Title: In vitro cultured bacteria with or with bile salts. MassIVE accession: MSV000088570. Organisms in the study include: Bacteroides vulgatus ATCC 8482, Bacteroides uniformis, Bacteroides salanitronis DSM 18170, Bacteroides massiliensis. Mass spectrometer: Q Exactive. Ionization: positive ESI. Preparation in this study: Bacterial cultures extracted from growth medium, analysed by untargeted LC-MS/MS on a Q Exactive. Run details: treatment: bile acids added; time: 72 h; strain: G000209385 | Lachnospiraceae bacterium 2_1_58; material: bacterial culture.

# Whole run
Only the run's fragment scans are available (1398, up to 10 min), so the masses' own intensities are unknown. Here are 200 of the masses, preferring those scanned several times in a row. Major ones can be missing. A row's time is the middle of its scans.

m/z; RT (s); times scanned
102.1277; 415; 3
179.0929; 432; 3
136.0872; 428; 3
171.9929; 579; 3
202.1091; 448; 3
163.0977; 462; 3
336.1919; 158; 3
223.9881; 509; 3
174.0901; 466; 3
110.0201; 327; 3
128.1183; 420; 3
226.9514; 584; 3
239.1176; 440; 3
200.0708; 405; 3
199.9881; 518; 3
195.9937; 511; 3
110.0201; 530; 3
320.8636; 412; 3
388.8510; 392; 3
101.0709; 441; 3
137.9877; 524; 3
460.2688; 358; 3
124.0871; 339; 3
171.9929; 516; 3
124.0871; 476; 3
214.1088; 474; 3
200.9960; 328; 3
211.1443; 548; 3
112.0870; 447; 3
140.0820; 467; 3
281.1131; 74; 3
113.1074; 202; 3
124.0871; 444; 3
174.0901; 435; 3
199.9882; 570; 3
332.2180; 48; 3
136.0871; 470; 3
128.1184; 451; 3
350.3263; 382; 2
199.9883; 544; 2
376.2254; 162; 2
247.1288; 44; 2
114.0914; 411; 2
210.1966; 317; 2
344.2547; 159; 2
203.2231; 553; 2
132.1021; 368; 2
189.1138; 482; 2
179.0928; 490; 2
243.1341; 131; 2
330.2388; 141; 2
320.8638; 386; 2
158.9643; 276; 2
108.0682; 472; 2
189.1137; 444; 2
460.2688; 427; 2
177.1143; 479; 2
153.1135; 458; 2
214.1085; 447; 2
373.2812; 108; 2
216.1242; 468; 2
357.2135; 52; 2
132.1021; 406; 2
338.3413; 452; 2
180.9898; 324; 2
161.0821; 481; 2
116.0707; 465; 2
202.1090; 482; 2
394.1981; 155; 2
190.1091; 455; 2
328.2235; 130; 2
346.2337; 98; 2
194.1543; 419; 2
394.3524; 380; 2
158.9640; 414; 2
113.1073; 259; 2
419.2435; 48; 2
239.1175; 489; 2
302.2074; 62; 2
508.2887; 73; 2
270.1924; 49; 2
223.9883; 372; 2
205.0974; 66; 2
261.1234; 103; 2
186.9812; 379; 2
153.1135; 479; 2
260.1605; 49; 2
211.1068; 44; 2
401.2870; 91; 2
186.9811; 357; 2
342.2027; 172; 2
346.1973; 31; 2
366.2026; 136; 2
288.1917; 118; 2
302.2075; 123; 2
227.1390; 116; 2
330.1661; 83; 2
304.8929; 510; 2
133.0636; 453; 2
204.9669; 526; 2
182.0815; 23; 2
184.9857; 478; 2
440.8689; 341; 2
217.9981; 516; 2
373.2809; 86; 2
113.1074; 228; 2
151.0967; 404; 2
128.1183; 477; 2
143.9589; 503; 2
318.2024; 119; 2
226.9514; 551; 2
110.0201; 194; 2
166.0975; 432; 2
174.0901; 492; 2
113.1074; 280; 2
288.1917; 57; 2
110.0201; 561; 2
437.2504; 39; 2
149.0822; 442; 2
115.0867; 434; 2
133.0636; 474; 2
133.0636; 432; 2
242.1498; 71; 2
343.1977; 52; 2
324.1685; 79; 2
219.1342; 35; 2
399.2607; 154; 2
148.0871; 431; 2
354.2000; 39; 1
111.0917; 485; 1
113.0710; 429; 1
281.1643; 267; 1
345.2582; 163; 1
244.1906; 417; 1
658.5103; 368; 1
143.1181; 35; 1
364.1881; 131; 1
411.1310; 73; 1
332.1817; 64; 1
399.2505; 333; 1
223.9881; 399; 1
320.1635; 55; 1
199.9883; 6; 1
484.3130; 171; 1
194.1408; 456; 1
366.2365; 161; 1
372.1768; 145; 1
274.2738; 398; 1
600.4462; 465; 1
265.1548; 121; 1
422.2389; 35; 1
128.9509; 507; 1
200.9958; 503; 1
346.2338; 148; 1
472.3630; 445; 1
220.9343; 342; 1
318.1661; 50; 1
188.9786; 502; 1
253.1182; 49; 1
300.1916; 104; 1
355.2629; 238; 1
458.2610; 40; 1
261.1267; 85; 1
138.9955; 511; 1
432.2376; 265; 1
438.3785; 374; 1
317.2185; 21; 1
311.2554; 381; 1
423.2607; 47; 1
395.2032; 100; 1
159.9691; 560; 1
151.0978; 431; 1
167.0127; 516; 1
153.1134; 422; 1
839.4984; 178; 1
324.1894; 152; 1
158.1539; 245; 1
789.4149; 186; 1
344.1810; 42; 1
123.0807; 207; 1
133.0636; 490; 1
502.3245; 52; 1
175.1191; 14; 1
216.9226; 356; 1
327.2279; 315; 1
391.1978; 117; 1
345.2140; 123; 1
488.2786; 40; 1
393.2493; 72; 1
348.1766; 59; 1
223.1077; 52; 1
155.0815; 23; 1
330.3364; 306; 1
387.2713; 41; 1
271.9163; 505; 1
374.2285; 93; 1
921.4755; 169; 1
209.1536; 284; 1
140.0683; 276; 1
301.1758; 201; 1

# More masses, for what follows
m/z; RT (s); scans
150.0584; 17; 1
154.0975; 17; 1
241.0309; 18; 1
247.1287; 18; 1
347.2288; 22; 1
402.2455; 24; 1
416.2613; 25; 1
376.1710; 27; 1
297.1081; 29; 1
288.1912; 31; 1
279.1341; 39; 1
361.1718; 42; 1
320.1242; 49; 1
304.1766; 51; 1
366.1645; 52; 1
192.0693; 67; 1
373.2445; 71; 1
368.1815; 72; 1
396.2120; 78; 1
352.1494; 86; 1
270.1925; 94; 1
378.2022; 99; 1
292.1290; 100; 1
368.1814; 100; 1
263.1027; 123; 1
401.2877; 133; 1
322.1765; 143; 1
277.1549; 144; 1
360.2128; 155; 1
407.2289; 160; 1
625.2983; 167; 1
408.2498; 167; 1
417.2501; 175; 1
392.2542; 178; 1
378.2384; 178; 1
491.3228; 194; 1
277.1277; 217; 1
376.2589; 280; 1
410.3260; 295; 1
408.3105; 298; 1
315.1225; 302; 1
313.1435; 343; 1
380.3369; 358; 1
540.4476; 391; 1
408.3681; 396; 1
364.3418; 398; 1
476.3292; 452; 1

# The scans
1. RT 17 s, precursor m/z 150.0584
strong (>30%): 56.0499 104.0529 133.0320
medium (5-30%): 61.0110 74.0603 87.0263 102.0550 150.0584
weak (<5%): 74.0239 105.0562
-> Level 2: Methionine | C5H11NO2S | [M+H]+ | OC(=O)C(N)CCSC.
Peak assignments: 56.0499 = C3H6N+ loss of C2H6O2S; 61.0110 = C2H5S+ loss of C3H7NO2; 74.0239 = C2H4NO2+ loss of C3H8S; 74.0603 = C3H8NO+ loss of C2H4OS; 87.0263 = C4H7S+ loss of CH5NO2; 102.0550 = C4H8NO2+ loss of CH4S; 104.0529 = C4H10NS+ loss of CH2O2; 133.0320 = C5H9O2S+ loss of NH3; 150.0584 = C5H12NO2S+ (precursor)

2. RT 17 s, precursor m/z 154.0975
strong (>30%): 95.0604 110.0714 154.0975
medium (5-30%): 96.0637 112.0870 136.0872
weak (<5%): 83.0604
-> [M+H]+ of C7H11N3O, probably N-Acetylhistamine, CC(=O)NCCc1c[nH]cn1. Confidence 0.85.
Peak assignments: 95.0604 = C5H7N2+ loss of C2H5NO; 110.0714 = C5H8N3+ loss of C2H4O; 112.0870 = C5H10N3+ loss of C2H2O; 136.0872 = C7H10N3+ loss of H2O; 154.0975 = C7H12N3O+ (precursor)
Possible structures for C7H11N3O [M+H]+ (probability): 85% N-Acetylhistamine, CC(=O)NCCc1c[nH]cn1; 15% other

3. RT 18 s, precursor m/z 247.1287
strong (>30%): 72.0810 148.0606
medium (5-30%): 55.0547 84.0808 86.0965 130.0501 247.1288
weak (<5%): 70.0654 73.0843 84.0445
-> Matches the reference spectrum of Val-Glu. Formula C10H18N2O5, ion [M+H]+, structure CC(C)C(N)C(=O)NC(CCC(=O)O)C(=O)O. Stereochemistry is not determined.
Peak assignments: 55.0547 = C4H7+; 72.0810 = C4H10N+ valine immonium; 84.0445 = C4H6NO+; 130.0501 = C5H8NO3+; 148.0606 = C5H10NO4+ loss of C5H9NO; 247.1288 = C10H19N2O5+ (precursor)

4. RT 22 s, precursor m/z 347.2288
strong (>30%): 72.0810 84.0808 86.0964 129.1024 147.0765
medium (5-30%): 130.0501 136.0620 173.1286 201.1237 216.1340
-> Tentatively Lys-Ile-Ser, CCC(C)C(NC(=O)C(N)CCCCN)C(=O)NC(CO)C(=O)O or a related isomer (C15H30N4O5, [M+H]+). Confidence 0.51. Class: Polypeptides.
Peak assignments: 72.0810 = C4H10N+; 84.0808 = C5H10N+; 86.0964 = C5H12N+; 129.1024 = C6H13N2O+; 130.0501 = C5H8NO3+; 147.0765 = C5H11N2O3+; 173.1286 = C8H17N2O2+; 201.1237 = C9H17N2O3+; 216.1340 = C9H18N3O3+

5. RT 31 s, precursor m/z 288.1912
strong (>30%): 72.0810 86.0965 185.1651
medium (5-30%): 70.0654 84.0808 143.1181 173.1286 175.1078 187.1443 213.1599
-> Tentatively Ile-Val-Gly, CCC(C)C(N)C(=O)NC(C(=O)NCC(=O)O)C(C)C or a related isomer (C13H25N3O4, [M+H]+). Confidence 0.51.
Peak assignments: 70.0654 = C4H8N+; 72.0810 = C4H10N+; 84.0808 = C5H10N+; 86.0965 = C5H12N+; 143.1181 = C7H15N2O+; 173.1286 = C8H17N2O2+; 175.1078 = C7H15N2O3+; 185.1651 = C10H21N2O+; 187.1443 = C9H19N2O2+; 213.1599 = C11H21N2O2+ loss of C2H5NO2
Possible structures for C13H25N3O4 [M+H]+ (probability): 43% Ile-Val-Gly, CCC(C)C(N)C(=O)NC(C(=O)NCC(=O)O)C(C)C; 4% Val-Ile-Gly, CCC(C)C(NC(=O)C(N)C(C)C)C(=O)NCC(=O)O; 53% other

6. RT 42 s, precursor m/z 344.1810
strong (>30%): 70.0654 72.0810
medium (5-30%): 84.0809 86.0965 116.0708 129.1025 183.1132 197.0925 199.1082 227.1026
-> Tentatively Pro-Glu-Val, CC(C)C(NC(=O)C(CCC(=O)O)NC(=O)C1CCCN1)C(=O)O or a related isomer (C15H25N3O6, [M+H]+). Confidence 0.51.
Peak assignments: 70.0654 = C4H8N+; 72.0810 = C4H10N+; 84.0809 = C5H10N+; 86.0965 = C5H12N+; 116.0708 = C5H10NO2+; 129.1025 = C6H13N2O+; 183.1132 = C9H15N2O2+; 197.0925 = C9H13N2O3+; 199.1082 = C9H15N2O3+; 227.1026 = C10H15N2O4+

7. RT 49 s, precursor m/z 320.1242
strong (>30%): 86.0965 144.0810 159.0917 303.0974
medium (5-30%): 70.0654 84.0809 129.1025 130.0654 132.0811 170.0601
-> [M+H]+ of C15H17N3O5; probably Tryptophyl-Aspartate, NC(Cc1c[nH]c2ccccc12)C(=O)NC(CC(=O)O)C(=O)O or a near isomer. Confidence 0.72.
Peak assignments: 70.0654 = C4H8N+; 84.0809 = C5H10N+; 86.0965 = C5H12N+; 129.1025 = C6H13N2O+; 130.0654 = C9H8N+; 132.0811 = C9H10N+; 144.0810 = C10H10N+; 159.0917 = C10H11N2+; 170.0601 = C11H8NO+; 303.0974 = C15H15N2O5+ loss of NH3

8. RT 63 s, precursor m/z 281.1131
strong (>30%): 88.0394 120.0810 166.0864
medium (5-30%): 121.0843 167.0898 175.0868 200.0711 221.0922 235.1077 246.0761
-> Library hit: Asp-Phe; C13H16N2O5; [M+H]+; NC(CC(=O)O)C(O)=NC(Cc1ccccc1)C(=O)O.
Peak assignments: 88.0394 = C3H6NO2+; 120.0810 = C8H10N+ phenylalanine immonium; 166.0864 = C9H12NO2+; 175.0868 = C10H11N2O+; 200.0711 = C12H10NO2+; 221.0922 = C11H13N2O3+ loss of C2H4O2; 235.1077 = C12H15N2O3+ loss of CH2O2; 246.0761 = C13H12NO4+ loss of H2O + NH3

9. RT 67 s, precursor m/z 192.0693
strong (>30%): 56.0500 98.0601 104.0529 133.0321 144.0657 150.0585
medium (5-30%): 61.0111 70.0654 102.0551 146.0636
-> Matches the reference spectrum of N-acetyl-dl-methionine. Formula C7H13NO3S, ion [M+H]+, structure C(CSC)C(N=C(C)O)C(=O)O. Could also be CCCC(=O)NC(CS)C(=O)O.
Peak assignments: 56.0500 = C3H6N+; 61.0111 = C2H5S+; 98.0601 = C5H8NO+ loss of C2H6O2S; 102.0551 = C4H8NO2+ loss of C3H6OS; 104.0529 = C4H10NS+ loss of C3H4O3; 133.0321 = C5H9O2S+ loss of C2H5NO; 144.0657 = C6H10NO3+ loss of CH4S; 146.0636 = C6H12NOS+ loss of CH2O2; 150.0585 = C5H12NO2S+ loss of C2H2O

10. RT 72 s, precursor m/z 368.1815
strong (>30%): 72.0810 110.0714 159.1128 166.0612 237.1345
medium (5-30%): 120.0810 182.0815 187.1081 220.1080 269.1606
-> Tentatively Ser-Val-Tyr, CC(C)C(NC(=O)C(N)CO)C(=O)NC(Cc1ccc(O)cc1)C(=O)O or a related isomer (C17H25N3O6, [M+H]+). This scan alone may not settle the call. Confidence 0.51.
Peak assignments: 72.0810 = C4H10N+; 110.0714 = C5H8N3+; 120.0810 = C8H10N+; 159.1128 = C7H15N2O2+; 166.0612 = C7H8N3O2+; 182.0815 = C9H12NO3+; 187.1081 = C8H15N2O3+; 220.1080 = C11H14N3O2+
Possible structures for C17H25N3O6 [M+H]+ (probability): 26% Ser-Val-Tyr, CC(C)C(NC(=O)C(N)CO)C(=O)NC(Cc1ccc(O)cc1)C(=O)O; 7% Val-Ser-Tyr, CC(C)C(N)C(=O)NC(CO)C(=O)NC(Cc1ccc(O)cc1)C(=O)O; 67% other

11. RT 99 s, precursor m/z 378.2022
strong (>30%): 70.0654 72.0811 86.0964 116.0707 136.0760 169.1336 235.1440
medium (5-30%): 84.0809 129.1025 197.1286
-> Tentatively Val-Tyr-Pro, CC(C)C(N)C(=O)NC(Cc1ccc(O)cc1)C(=O)N1CCCC1C(=O)O or a related isomer (C19H27N3O5, [M+H]+). Confidence 0.52.
Peak assignments: 70.0654 = C4H8N+; 72.0811 = C4H10N+; 84.0809 = C5H10N+; 86.0964 = C5H12N+; 116.0707 = C5H10NO2+; 129.1025 = C6H13N2O+; 136.0760 = C8H10NO+; 169.1336 = C9H17N2O+; 197.1286 = C10H17N2O2+; 235.1440 = C13H19N2O2+
Possible structures for C19H27N3O5 [M+H]+ (probability): 25% Val-Tyr-Pro, CC(C)C(N)C(=O)NC(Cc1ccc(O)cc1)C(=O)N1CCCC1C(=O)O; 21% Tyr-Val-Pro, CC(C)C(NC(=O)C(N)Cc1ccc(O)cc1)C(=O)N1CCCC1C(=O)O; 54% other

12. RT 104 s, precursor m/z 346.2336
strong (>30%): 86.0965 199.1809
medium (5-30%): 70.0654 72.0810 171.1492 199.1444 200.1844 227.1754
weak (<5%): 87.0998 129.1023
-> Tentatively Leu-Leu-Thr, CC(C)CC(N)C(=O)NC(CC(C)C)C(=O)NC(C(=O)O)C(C)O or a related isomer (C16H31N3O5, [M+H]+). Confidence 0.51.
Peak assignments: 70.0654 = C4H8N+; 72.0810 = C4H10N+; 86.0965 = C5H12N+; 129.1023 = C6H13N2O+; 171.1492 = C9H19N2O+; 199.1444 = C10H19N2O2+; 199.1809 = C11H23N2O+; 227.1754 = C12H23N2O2+

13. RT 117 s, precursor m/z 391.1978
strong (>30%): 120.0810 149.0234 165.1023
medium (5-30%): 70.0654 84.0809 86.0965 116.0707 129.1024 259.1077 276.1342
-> Tentatively Phe-Gln-Pro, NC(=O)CCC(NC(=O)C(N)Cc1ccccc1)C(=O)N1CCCC1C(=O)O or a related isomer (C19H26N4O5, [M+H]+). Confidence 0.68.
Peak assignments: 70.0654 = C4H8N+; 84.0809 = C5H10N+; 86.0965 = C5H12N+; 116.0707 = C5H10NO2+; 120.0810 = C8H10N+; 129.1024 = C6H13N2O+; 149.0234 = C8H5O3+; 165.1023 = C9H13N2O+; 259.1077 = C14H15N2O3+; 276.1342 = C14H18N3O3+

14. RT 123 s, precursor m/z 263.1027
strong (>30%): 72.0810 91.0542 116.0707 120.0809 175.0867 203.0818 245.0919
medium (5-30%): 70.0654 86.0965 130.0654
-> Tentatively O=C(O)CC1NC(=O)C(Cc2ccccc2)NC1=O or a related isomer (C13H14N2O4, [M+H]+). Confidence 0.66.
Peak assignments: 70.0654 = C4H8N+; 72.0810 = C4H10N+; 91.0542 = C7H7+; 116.0707 = C5H10NO2+; 120.0809 = C8H10N+; 130.0654 = C9H8N+; 175.0867 = C10H11N2O+ loss of C3H4O3; 203.0818 = C11H11N2O2+ loss of C2H4O2; 245.0919 = C13H13N2O3+ loss of H2O

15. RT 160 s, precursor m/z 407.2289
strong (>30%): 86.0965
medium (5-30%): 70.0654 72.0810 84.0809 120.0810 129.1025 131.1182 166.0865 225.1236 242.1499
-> Tentatively Leu-Gln-Phe, CC(C)CC(N)C(=O)NC(CCC(N)=O)C(=O)NC(Cc1ccccc1)C(=O)O or a related isomer (C20H30N4O5, [M+H]+). Confidence 0.52.
Peak assignments: 70.0654 = C4H8N+; 72.0810 = C4H10N+; 84.0809 = C5H10N+; 86.0965 = C5H12N+; 120.0810 = C8H10N+; 129.1025 = C6H13N2O+; 131.1182 = C6H15N2O+; 166.0865 = C9H12NO2+; 225.1236 = C11H17N2O3+; 242.1499 = C11H20N3O3+

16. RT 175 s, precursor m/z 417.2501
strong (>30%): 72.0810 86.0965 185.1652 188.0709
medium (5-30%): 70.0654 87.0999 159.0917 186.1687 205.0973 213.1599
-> Tentatively CCC(C)C(N)C(=O)NC(C(=O)NC(Cc1c[nH]c2ccccc12)C(=O)O)C(C)C or a related isomer (C22H32N4O4, [M+H]+). Confidence 0.53.
Peak assignments: 70.0654 = C4H8N+; 72.0810 = C4H10N+; 86.0965 = C5H12N+; 159.0917 = C10H11N2+; 185.1652 = C10H21N2O+; 188.0709 = C11H10NO2+; 205.0973 = C11H13N2O2+; 213.1599 = C11H21N2O2+
Possible structures for C22H32N4O4 [M+H]+ (probability): 15% CCC(C)C(N)C(=O)NC(C(=O)NC(Cc1c[nH]c2ccccc12)C(=O)O)C(C)C; 8% CCC(C)C(NC(=O)C(N)C(C)C)C(=O)NC(Cc1c[nH]c2ccccc12)C(=O)O; 8% CC(C)CC(N)C(=O)NC(C(=O)NC(Cc1c[nH]c2ccccc12)C(=O)O)C(C)C; 69% other

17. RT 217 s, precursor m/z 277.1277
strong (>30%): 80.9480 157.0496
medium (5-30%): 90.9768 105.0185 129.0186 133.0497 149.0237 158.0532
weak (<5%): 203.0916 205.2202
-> [M+H]+ of C12H20O7, probably Triethyl citrate, CCOC(=O)CC(O)(CC(=O)OCC)C(=O)OCC. Confidence 0.85.
Peak assignments: 105.0185 = C3H5O4+; 129.0186 = C5H5O4+; 133.0497 = C5H9O4+; 149.0237 = C8H5O3+; 157.0496 = C7H9O4+; 203.0916 = C9H15O5+ loss of C3H6O2
Possible structures for C12H20O7 [M+H]+ (probability): 85% Triethyl citrate, CCOC(=O)CC(O)(CC(=O)OCC)C(=O)OCC; 15% other

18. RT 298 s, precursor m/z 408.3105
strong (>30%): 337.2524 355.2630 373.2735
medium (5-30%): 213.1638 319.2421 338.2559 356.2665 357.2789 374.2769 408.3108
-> Tentatively 7alpha-hydroxy-3-oxo-5beta-cholan-24-oate, CC(CCC(=O)O)C1CCC2C3C(O)CC4CC(=O)CCC4(C)C3CCC12C or a related isomer (C24H38O4, [M+NH4]+). Confidence 0.69.
Peak assignments: 213.1638 = C16H21+; 319.2421 = C24H31+; 337.2524 = C24H33O+; 355.2630 = C24H35O2+ loss of 2 H2O + NH3; 373.2735 = C24H37O3+ loss of H2O + NH3; 408.3108 = C24H42NO4+ (precursor)
Possible structures for C24H38O4 [M+NH4]+ (probability): 42% 7alpha-hydroxy-3-oxo-5beta-cholan-24-oate, CC(CCC(=O)O)C1CCC2C3C(O)CC4CC(=O)CCC4(C)C3CCC12C; 24% 12alpha-hydroxy-3-oxo-5beta-cholan-24-oate, CC(CCC(=O)O)C1CCC2C3CCC4CC(=O)CCC4(C)C3CC(O)C12C; 6% 3beta-Hydroxy-11-oxo-5beta-cholan-24-oic Acid, CC(CCC(=O)O)C1CCC2C3CCC4CC(O)CCC4(C)C3C(=O)CC12C; 5% CC(CCC(=O)O)C1CCC2C3CC(=O)C4CC(O)CCC4(C)C3CCC12C; 23% other

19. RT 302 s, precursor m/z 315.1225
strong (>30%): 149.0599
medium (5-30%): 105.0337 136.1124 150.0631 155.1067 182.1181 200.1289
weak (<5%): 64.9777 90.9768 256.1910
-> [M+H]+ of C18H18O5, probably Diethylene glycol dibenzoate, O=C(OCCOCCOC(=O)c1ccccc1)c1ccccc1. Confidence 0.81.
Peak assignments: 105.0337 = C7H5O+ benzoyl; 149.0599 = C9H9O2+
Possible structures for C18H18O5 [M+H]+ (probability): 81% Diethylene glycol dibenzoate, O=C(OCCOCCOC(=O)c1ccccc1)c1ccccc1; 19% other

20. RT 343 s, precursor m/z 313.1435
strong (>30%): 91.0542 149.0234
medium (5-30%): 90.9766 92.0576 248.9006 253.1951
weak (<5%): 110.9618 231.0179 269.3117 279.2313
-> [M+H]+ of C19H20O4; probably Benzyl butyl phthalate, CCCCOC(=O)c1ccccc1C(=O)OCc1ccccc1 or a near isomer. This scan alone may not settle the call. Confidence 0.77.
Peak assignments: 91.0542 = C7H7+; 149.0234 = C8H5O3+

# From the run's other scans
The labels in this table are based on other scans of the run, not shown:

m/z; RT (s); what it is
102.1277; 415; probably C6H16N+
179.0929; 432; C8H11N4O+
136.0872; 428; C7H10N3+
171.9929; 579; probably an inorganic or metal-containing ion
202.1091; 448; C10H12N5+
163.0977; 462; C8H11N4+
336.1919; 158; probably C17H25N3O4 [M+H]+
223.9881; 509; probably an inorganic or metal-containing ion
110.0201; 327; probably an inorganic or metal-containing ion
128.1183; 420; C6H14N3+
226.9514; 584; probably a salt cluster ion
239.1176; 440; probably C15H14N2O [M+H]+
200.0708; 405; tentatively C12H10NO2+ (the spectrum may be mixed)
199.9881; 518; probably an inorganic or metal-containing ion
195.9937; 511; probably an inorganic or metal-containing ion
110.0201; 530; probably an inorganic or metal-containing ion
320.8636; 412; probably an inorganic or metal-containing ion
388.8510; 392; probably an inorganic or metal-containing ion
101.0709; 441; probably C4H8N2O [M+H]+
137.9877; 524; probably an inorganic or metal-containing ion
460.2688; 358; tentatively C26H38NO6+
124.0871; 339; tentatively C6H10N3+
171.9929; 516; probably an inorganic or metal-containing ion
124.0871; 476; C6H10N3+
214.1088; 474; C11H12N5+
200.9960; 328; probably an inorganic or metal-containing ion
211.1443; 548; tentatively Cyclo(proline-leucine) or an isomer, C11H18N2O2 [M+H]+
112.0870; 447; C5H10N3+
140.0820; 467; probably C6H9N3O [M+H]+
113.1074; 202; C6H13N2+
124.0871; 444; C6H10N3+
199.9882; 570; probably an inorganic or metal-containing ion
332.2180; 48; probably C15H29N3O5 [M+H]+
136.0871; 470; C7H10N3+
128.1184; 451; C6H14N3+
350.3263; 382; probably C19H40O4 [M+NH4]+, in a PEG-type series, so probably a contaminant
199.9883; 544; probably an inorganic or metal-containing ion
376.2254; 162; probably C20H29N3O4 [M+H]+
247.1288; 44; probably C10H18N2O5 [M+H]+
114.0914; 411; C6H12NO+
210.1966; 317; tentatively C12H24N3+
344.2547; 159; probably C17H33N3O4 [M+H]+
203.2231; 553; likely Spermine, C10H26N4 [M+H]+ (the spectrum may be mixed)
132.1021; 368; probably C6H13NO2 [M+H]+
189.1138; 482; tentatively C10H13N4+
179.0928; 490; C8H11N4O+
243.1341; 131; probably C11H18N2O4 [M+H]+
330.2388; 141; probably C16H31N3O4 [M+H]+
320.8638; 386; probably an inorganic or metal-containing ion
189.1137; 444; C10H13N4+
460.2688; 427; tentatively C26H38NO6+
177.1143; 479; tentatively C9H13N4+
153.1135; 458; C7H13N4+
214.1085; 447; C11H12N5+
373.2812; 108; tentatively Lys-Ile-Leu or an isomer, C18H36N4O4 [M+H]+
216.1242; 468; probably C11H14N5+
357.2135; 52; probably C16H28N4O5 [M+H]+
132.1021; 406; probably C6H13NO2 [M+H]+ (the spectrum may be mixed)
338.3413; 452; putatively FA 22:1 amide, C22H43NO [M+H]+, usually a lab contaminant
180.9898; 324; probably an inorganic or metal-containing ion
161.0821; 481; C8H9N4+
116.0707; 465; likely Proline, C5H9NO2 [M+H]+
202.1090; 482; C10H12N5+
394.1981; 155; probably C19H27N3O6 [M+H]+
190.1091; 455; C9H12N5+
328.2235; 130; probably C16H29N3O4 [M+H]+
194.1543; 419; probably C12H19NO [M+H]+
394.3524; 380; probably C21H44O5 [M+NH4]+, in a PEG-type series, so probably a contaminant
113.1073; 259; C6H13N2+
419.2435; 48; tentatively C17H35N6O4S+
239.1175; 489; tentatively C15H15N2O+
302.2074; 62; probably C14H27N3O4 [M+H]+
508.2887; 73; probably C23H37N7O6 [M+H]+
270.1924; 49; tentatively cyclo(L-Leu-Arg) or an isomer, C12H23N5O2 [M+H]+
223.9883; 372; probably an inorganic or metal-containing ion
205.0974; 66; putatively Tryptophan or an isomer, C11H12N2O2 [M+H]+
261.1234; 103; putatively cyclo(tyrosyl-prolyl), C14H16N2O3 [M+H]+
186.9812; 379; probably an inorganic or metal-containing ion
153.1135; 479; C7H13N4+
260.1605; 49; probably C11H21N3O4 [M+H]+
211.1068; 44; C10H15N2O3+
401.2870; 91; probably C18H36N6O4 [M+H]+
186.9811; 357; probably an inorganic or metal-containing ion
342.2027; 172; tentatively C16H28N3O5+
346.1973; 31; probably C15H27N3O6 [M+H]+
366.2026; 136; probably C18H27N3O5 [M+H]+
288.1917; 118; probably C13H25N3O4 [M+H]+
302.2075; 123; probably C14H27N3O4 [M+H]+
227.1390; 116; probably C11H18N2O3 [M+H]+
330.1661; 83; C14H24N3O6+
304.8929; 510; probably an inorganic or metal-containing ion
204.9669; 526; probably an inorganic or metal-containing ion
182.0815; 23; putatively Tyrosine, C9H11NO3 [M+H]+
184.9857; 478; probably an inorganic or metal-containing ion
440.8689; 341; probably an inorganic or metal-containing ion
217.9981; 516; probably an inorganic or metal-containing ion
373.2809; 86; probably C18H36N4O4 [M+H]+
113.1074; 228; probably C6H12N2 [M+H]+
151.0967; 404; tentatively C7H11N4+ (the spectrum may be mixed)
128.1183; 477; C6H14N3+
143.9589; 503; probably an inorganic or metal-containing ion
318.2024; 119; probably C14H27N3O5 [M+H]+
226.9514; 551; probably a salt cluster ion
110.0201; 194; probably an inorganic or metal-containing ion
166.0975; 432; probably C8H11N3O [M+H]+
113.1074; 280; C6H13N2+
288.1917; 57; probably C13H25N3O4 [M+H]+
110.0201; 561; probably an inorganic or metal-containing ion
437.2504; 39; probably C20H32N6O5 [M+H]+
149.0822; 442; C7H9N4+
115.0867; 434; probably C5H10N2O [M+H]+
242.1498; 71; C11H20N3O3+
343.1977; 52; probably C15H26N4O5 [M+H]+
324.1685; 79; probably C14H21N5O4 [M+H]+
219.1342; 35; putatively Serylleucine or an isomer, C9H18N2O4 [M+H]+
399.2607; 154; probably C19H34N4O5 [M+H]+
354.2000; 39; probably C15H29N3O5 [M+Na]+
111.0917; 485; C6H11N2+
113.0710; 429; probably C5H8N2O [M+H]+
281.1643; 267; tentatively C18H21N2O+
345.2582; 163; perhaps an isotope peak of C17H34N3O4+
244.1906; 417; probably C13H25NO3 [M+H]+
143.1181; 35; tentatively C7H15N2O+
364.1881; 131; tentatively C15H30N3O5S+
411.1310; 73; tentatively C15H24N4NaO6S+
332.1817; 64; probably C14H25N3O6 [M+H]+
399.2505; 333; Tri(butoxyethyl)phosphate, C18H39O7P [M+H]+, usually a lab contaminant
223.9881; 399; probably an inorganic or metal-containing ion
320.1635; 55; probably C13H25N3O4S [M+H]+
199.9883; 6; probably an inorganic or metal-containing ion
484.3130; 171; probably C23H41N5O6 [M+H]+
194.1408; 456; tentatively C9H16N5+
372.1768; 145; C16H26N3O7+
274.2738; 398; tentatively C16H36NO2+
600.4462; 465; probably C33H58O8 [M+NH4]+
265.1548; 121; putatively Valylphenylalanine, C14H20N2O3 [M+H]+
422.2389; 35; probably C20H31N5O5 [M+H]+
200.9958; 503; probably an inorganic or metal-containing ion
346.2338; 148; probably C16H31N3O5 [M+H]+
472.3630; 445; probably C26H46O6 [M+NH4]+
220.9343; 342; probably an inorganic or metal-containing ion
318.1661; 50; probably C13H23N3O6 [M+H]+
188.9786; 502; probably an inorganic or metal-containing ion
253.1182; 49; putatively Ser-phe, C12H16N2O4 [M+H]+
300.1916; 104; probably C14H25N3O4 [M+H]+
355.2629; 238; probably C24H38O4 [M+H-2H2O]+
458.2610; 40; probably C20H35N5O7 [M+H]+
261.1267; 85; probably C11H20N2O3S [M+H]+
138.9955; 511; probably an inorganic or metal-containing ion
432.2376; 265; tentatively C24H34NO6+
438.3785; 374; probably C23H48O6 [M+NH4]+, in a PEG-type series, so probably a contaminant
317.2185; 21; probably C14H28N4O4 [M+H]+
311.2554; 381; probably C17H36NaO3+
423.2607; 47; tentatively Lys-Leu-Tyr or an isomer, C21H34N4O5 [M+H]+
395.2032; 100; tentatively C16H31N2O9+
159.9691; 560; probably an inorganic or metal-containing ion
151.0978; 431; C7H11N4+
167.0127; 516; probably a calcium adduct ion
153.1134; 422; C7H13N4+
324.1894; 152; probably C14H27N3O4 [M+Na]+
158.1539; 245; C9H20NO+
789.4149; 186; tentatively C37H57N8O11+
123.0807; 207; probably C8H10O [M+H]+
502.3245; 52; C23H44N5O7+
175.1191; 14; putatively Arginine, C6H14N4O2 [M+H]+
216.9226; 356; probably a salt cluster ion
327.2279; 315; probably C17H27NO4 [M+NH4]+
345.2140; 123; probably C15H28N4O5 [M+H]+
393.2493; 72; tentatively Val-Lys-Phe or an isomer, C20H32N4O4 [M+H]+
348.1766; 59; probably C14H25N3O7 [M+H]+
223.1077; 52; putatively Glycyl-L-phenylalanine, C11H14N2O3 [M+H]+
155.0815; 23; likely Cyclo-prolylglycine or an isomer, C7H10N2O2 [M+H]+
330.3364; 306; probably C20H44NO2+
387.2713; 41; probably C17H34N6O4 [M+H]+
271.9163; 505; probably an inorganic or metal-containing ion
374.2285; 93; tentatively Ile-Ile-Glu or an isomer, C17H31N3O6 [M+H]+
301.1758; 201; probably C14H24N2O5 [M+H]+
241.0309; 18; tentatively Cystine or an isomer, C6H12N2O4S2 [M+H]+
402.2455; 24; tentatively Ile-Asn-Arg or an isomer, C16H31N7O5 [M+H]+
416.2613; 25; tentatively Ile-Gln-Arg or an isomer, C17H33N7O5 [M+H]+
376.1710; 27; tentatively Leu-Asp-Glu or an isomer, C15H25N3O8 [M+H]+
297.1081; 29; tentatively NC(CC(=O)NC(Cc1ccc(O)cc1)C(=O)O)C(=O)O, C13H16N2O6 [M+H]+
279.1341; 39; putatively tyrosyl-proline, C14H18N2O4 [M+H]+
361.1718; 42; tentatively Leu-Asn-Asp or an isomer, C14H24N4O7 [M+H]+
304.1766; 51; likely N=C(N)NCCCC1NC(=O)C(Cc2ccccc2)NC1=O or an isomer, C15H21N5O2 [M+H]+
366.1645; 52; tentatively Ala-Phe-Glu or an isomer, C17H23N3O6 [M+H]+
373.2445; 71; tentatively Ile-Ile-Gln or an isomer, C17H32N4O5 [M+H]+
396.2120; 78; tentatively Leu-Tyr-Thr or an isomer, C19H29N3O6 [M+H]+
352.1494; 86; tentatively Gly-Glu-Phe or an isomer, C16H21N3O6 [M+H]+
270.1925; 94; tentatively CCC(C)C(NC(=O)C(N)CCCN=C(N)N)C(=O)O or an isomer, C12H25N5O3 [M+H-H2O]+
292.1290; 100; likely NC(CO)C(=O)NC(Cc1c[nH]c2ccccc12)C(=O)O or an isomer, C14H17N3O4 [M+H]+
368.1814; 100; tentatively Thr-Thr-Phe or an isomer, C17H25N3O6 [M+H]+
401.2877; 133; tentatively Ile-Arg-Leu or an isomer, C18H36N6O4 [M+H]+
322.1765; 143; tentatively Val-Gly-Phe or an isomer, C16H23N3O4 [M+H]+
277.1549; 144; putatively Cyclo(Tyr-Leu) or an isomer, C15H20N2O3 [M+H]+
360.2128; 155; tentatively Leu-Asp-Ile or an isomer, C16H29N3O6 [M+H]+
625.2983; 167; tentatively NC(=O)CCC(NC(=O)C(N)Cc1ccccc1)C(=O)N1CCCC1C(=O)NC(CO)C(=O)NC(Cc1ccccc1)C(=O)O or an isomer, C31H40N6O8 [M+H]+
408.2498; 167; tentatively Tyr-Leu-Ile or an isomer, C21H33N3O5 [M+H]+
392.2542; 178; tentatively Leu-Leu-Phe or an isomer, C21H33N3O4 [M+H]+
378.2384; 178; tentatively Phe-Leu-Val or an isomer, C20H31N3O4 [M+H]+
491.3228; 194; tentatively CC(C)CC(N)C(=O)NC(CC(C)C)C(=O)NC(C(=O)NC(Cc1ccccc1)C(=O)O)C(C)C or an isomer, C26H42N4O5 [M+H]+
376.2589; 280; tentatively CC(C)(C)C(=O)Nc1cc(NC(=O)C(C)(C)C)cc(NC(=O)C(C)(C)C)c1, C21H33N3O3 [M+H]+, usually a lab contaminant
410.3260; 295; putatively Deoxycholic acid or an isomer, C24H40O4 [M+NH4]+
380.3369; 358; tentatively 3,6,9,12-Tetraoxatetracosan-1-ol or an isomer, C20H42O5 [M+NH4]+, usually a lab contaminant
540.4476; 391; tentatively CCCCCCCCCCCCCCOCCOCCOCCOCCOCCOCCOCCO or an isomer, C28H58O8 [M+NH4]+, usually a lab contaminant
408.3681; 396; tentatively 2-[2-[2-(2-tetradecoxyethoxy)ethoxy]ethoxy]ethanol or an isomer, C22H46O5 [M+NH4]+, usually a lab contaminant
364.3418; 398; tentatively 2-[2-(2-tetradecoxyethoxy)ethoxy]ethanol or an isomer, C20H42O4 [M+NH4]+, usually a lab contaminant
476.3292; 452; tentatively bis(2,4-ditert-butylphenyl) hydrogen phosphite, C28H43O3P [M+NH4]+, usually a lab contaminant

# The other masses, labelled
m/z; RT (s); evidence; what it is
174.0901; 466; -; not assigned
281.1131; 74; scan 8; putatively Asp-Phe, C13H16N2O5 [M+H]+
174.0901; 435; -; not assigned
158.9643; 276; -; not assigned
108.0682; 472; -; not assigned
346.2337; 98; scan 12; tentatively Leu-Leu-Thr or an isomer, C16H31N3O5 [M+H]+
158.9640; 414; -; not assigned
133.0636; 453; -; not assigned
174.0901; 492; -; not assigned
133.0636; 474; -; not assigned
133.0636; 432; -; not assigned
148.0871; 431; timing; probably [M+H-H2O]+ of the molecule that gives 166.0975 (C8H11N3O)
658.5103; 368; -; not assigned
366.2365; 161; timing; probably [M+Na]+ of the molecule that gives 344.2547 (C17H33N3O4)
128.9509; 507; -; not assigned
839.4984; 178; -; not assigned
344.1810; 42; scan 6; tentatively Pro-Glu-Val or an isomer, C15H25N3O6 [M+H]+
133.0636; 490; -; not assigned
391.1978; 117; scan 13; tentatively Phe-Gln-Pro or an isomer, C19H26N4O5 [M+H]+
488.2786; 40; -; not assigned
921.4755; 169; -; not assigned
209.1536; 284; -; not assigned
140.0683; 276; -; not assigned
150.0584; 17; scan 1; putatively Methionine, C5H11NO2S [M+H]+
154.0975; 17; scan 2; likely N-Acetylhistamine, C7H11N3O [M+H]+
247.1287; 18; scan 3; putatively Val-Glu, C10H18N2O5 [M+H]+
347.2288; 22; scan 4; tentatively Lys-Ile-Ser or an isomer, C15H30N4O5 [M+H]+
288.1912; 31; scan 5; tentatively Ile-Val-Gly or an isomer, C13H25N3O4 [M+H]+
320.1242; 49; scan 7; likely Tryptophyl-Aspartate or an isomer, C15H17N3O5 [M+H]+
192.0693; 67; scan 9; putatively N-acetyl-dl-methionine or an isomer, C7H13NO3S [M+H]+
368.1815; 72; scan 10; tentatively Ser-Val-Tyr or an isomer, C17H25N3O6 [M+H]+
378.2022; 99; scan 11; tentatively Val-Tyr-Pro or an isomer, C19H27N3O5 [M+H]+
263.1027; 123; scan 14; tentatively O=C(O)CC1NC(=O)C(Cc2ccccc2)NC1=O or an isomer, C13H14N2O4 [M+H]+
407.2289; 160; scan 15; tentatively Leu-Gln-Phe or an isomer, C20H30N4O5 [M+H]+
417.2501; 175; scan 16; tentatively CCC(C)C(N)C(=O)NC(C(=O)NC(Cc1c[nH]c2ccccc12)C(=O)O)C(C)C or an isomer, C22H32N4O4 [M+H]+
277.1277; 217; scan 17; likely Triethyl citrate, C12H20O7 [M+H]+, usually a lab contaminant
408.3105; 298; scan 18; tentatively 7alpha-hydroxy-3-oxo-5beta-cholan-24-oate or an isomer, C24H38O4 [M+NH4]+
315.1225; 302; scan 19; likely Diethylene glycol dibenzoate, C18H18O5 [M+H]+, usually a lab contaminant
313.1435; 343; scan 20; likely Benzyl butyl phthalate or an isomer, C19H20O4 [M+H]+, usually a lab contaminant

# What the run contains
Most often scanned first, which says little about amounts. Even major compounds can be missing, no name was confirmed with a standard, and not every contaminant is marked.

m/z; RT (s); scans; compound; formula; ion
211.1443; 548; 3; tentatively Cyclo(proline-leucine) or an isomer; C11H18N2O2; [M+H]+
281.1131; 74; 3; putatively Asp-Phe; C13H16N2O5; [M+H]+
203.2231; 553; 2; likely Spermine (the spectrum may be mixed); C10H26N4; [M+H]+
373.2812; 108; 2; tentatively Lys-Ile-Leu or an isomer; C18H36N4O4; [M+H]+
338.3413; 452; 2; putatively FA 22:1 amide, usually a lab contaminant; C22H43NO; [M+H]+
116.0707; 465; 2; likely Proline; C5H9NO2; [M+H]+
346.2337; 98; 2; tentatively Leu-Leu-Thr or an isomer; C16H31N3O5; [M+H]+
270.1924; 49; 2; tentatively cyclo(L-Leu-Arg) or an isomer; C12H23N5O2; [M+H]+
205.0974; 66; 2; putatively Tryptophan or an isomer; C11H12N2O2; [M+H]+
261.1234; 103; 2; putatively cyclo(tyrosyl-prolyl); C14H16N2O3; [M+H]+
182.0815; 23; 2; putatively Tyrosine; C9H11NO3; [M+H]+
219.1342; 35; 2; putatively Serylleucine or an isomer; C9H18N2O4; [M+H]+
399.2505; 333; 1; Tri(butoxyethyl)phosphate, usually a lab contaminant; C18H39O7P; [M+H]+
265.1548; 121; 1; putatively Valylphenylalanine; C14H20N2O3; [M+H]+
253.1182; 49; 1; putatively Ser-phe; C12H16N2O4; [M+H]+
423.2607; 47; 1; tentatively Lys-Leu-Tyr or an isomer; C21H34N4O5; [M+H]+
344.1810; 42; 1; tentatively Pro-Glu-Val or an isomer; C15H25N3O6; [M+H]+
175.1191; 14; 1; putatively Arginine; C6H14N4O2; [M+H]+
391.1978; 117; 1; tentatively Phe-Gln-Pro or an isomer; C19H26N4O5; [M+H]+
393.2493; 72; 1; tentatively Val-Lys-Phe or an isomer; C20H32N4O4; [M+H]+
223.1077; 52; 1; putatively Glycyl-L-phenylalanine; C11H14N2O3; [M+H]+
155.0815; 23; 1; likely Cyclo-prolylglycine or an isomer; C7H10N2O2; [M+H]+
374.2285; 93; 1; tentatively Ile-Ile-Glu or an isomer; C17H31N3O6; [M+H]+
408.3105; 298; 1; tentatively 7alpha-hydroxy-3-oxo-5beta-cholan-24-oate or an isomer; C24H38O4; [M+NH4]+
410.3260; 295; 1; putatively Deoxycholic acid or an isomer; C24H40O4; [M+NH4]+
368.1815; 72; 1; tentatively Ser-Val-Tyr or an isomer; C17H25N3O6; [M+H]+
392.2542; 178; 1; tentatively Leu-Leu-Phe or an isomer; C21H33N3O4; [M+H]+
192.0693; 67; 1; putatively N-acetyl-dl-methionine or an isomer; C7H13NO3S; [M+H]+
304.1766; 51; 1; likely N=C(N)NCCCC1NC(=O)C(Cc2ccccc2)NC1=O or an isomer; C15H21N5O2; [M+H]+
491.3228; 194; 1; tentatively CC(C)CC(N)C(=O)NC(CC(C)C)C(=O)NC(C(=O)NC(Cc1ccccc1)C(=O)O)C(C)C or an isomer; C26H42N4O5; [M+H]+
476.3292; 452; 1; tentatively bis(2,4-ditert-butylphenyl) hydrogen phosphite, usually a lab contaminant; C28H43O3P; [M+NH4]+
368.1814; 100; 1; tentatively Thr-Thr-Phe or an isomer; C17H25N3O6; [M+H]+
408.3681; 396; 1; tentatively 2-[2-[2-(2-tetradecoxyethoxy)ethoxy]ethoxy]ethanol or an isomer, usually a lab contaminant; C22H46O5; [M+NH4]+
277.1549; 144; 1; putatively Cyclo(Tyr-Leu) or an isomer; C15H20N2O3; [M+H]+
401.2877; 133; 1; tentatively Ile-Arg-Leu or an isomer; C18H36N6O4; [M+H]+
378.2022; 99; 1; tentatively Val-Tyr-Pro or an isomer; C19H27N3O5; [M+H]+
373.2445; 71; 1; tentatively Ile-Ile-Gln or an isomer; C17H32N4O5; [M+H]+
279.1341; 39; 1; putatively tyrosyl-proline; C14H18N2O4; [M+H]+
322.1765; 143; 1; tentatively Val-Gly-Phe or an isomer; C16H23N3O4; [M+H]+
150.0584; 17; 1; putatively Methionine; C5H11NO2S; [M+H]+
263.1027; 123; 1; tentatively O=C(O)CC1NC(=O)C(Cc2ccccc2)NC1=O or an isomer; C13H14N2O4; [M+H]+
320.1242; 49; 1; likely Tryptophyl-Aspartate or an isomer; C15H17N3O5; [M+H]+
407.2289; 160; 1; tentatively Leu-Gln-Phe or an isomer; C20H30N4O5; [M+H]+
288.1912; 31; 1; tentatively Ile-Val-Gly or an isomer; C13H25N3O4; [M+H]+
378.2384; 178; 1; tentatively Phe-Leu-Val or an isomer; C20H31N3O4; [M+H]+
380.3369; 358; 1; tentatively 3,6,9,12-Tetraoxatetracosan-1-ol or an isomer, usually a lab contaminant; C20H42O5; [M+NH4]+
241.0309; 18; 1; tentatively Cystine or an isomer; C6H12N2O4S2; [M+H]+
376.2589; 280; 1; tentatively CC(C)(C)C(=O)Nc1cc(NC(=O)C(C)(C)C)cc(NC(=O)C(C)(C)C)c1, usually a lab contaminant; C21H33N3O3; [M+H]+
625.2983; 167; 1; tentatively NC(=O)CCC(NC(=O)C(N)Cc1ccccc1)C(=O)N1CCCC1C(=O)NC(CO)C(=O)NC(Cc1ccccc1)C(=O)O or an isomer; C31H40N6O8; [M+H]+
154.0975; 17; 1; likely N-Acetylhistamine; C7H11N3O; [M+H]+
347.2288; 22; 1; tentatively Lys-Ile-Ser or an isomer; C15H30N4O5; [M+H]+
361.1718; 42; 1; tentatively Leu-Asn-Asp or an isomer; C14H24N4O7; [M+H]+
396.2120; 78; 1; tentatively Leu-Tyr-Thr or an isomer; C19H29N3O6; [M+H]+
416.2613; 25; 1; tentatively Ile-Gln-Arg or an isomer; C17H33N7O5; [M+H]+
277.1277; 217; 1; likely Triethyl citrate, usually a lab contaminant; C12H20O7; [M+H]+
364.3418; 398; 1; tentatively 2-[2-(2-tetradecoxyethoxy)ethoxy]ethanol or an isomer, usually a lab contaminant; C20H42O4; [M+NH4]+
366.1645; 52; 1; tentatively Ala-Phe-Glu or an isomer; C17H23N3O6; [M+H]+
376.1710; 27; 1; tentatively Leu-Asp-Glu or an isomer; C15H25N3O8; [M+H]+
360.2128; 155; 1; tentatively Leu-Asp-Ile or an isomer; C16H29N3O6; [M+H]+
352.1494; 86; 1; tentatively Gly-Glu-Phe or an isomer; C16H21N3O6; [M+H]+
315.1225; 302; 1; likely Diethylene glycol dibenzoate, usually a lab contaminant; C18H18O5; [M+H]+
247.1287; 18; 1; putatively Val-Glu; C10H18N2O5; [M+H]+
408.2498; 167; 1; tentatively Tyr-Leu-Ile or an isomer; C21H33N3O5; [M+H]+
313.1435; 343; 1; likely Benzyl butyl phthalate or an isomer, usually a lab contaminant; C19H20O4; [M+H]+
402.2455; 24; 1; tentatively Ile-Asn-Arg or an isomer; C16H31N7O5; [M+H]+
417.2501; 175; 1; tentatively CCC(C)C(N)C(=O)NC(C(=O)NC(Cc1c[nH]c2ccccc12)C(=O)O)C(C)C or an isomer; C22H32N4O4; [M+H]+
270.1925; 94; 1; tentatively CCC(C)C(NC(=O)C(N)CCCN=C(N)N)C(=O)O or an isomer; C12H25N5O3; [M+H-H2O]+
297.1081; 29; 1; tentatively NC(CC(=O)NC(Cc1ccc(O)cc1)C(=O)O)C(=O)O; C13H16N2O6; [M+H]+
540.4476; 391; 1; tentatively CCCCCCCCCCCCCCOCCOCCOCCOCCOCCOCCOCCO or an isomer, usually a lab contaminant; C28H58O8; [M+NH4]+
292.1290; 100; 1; likely NC(CO)C(=O)NC(Cc1c[nH]c2ccccc12)C(=O)O or an isomer; C14H17N3O4; [M+H]+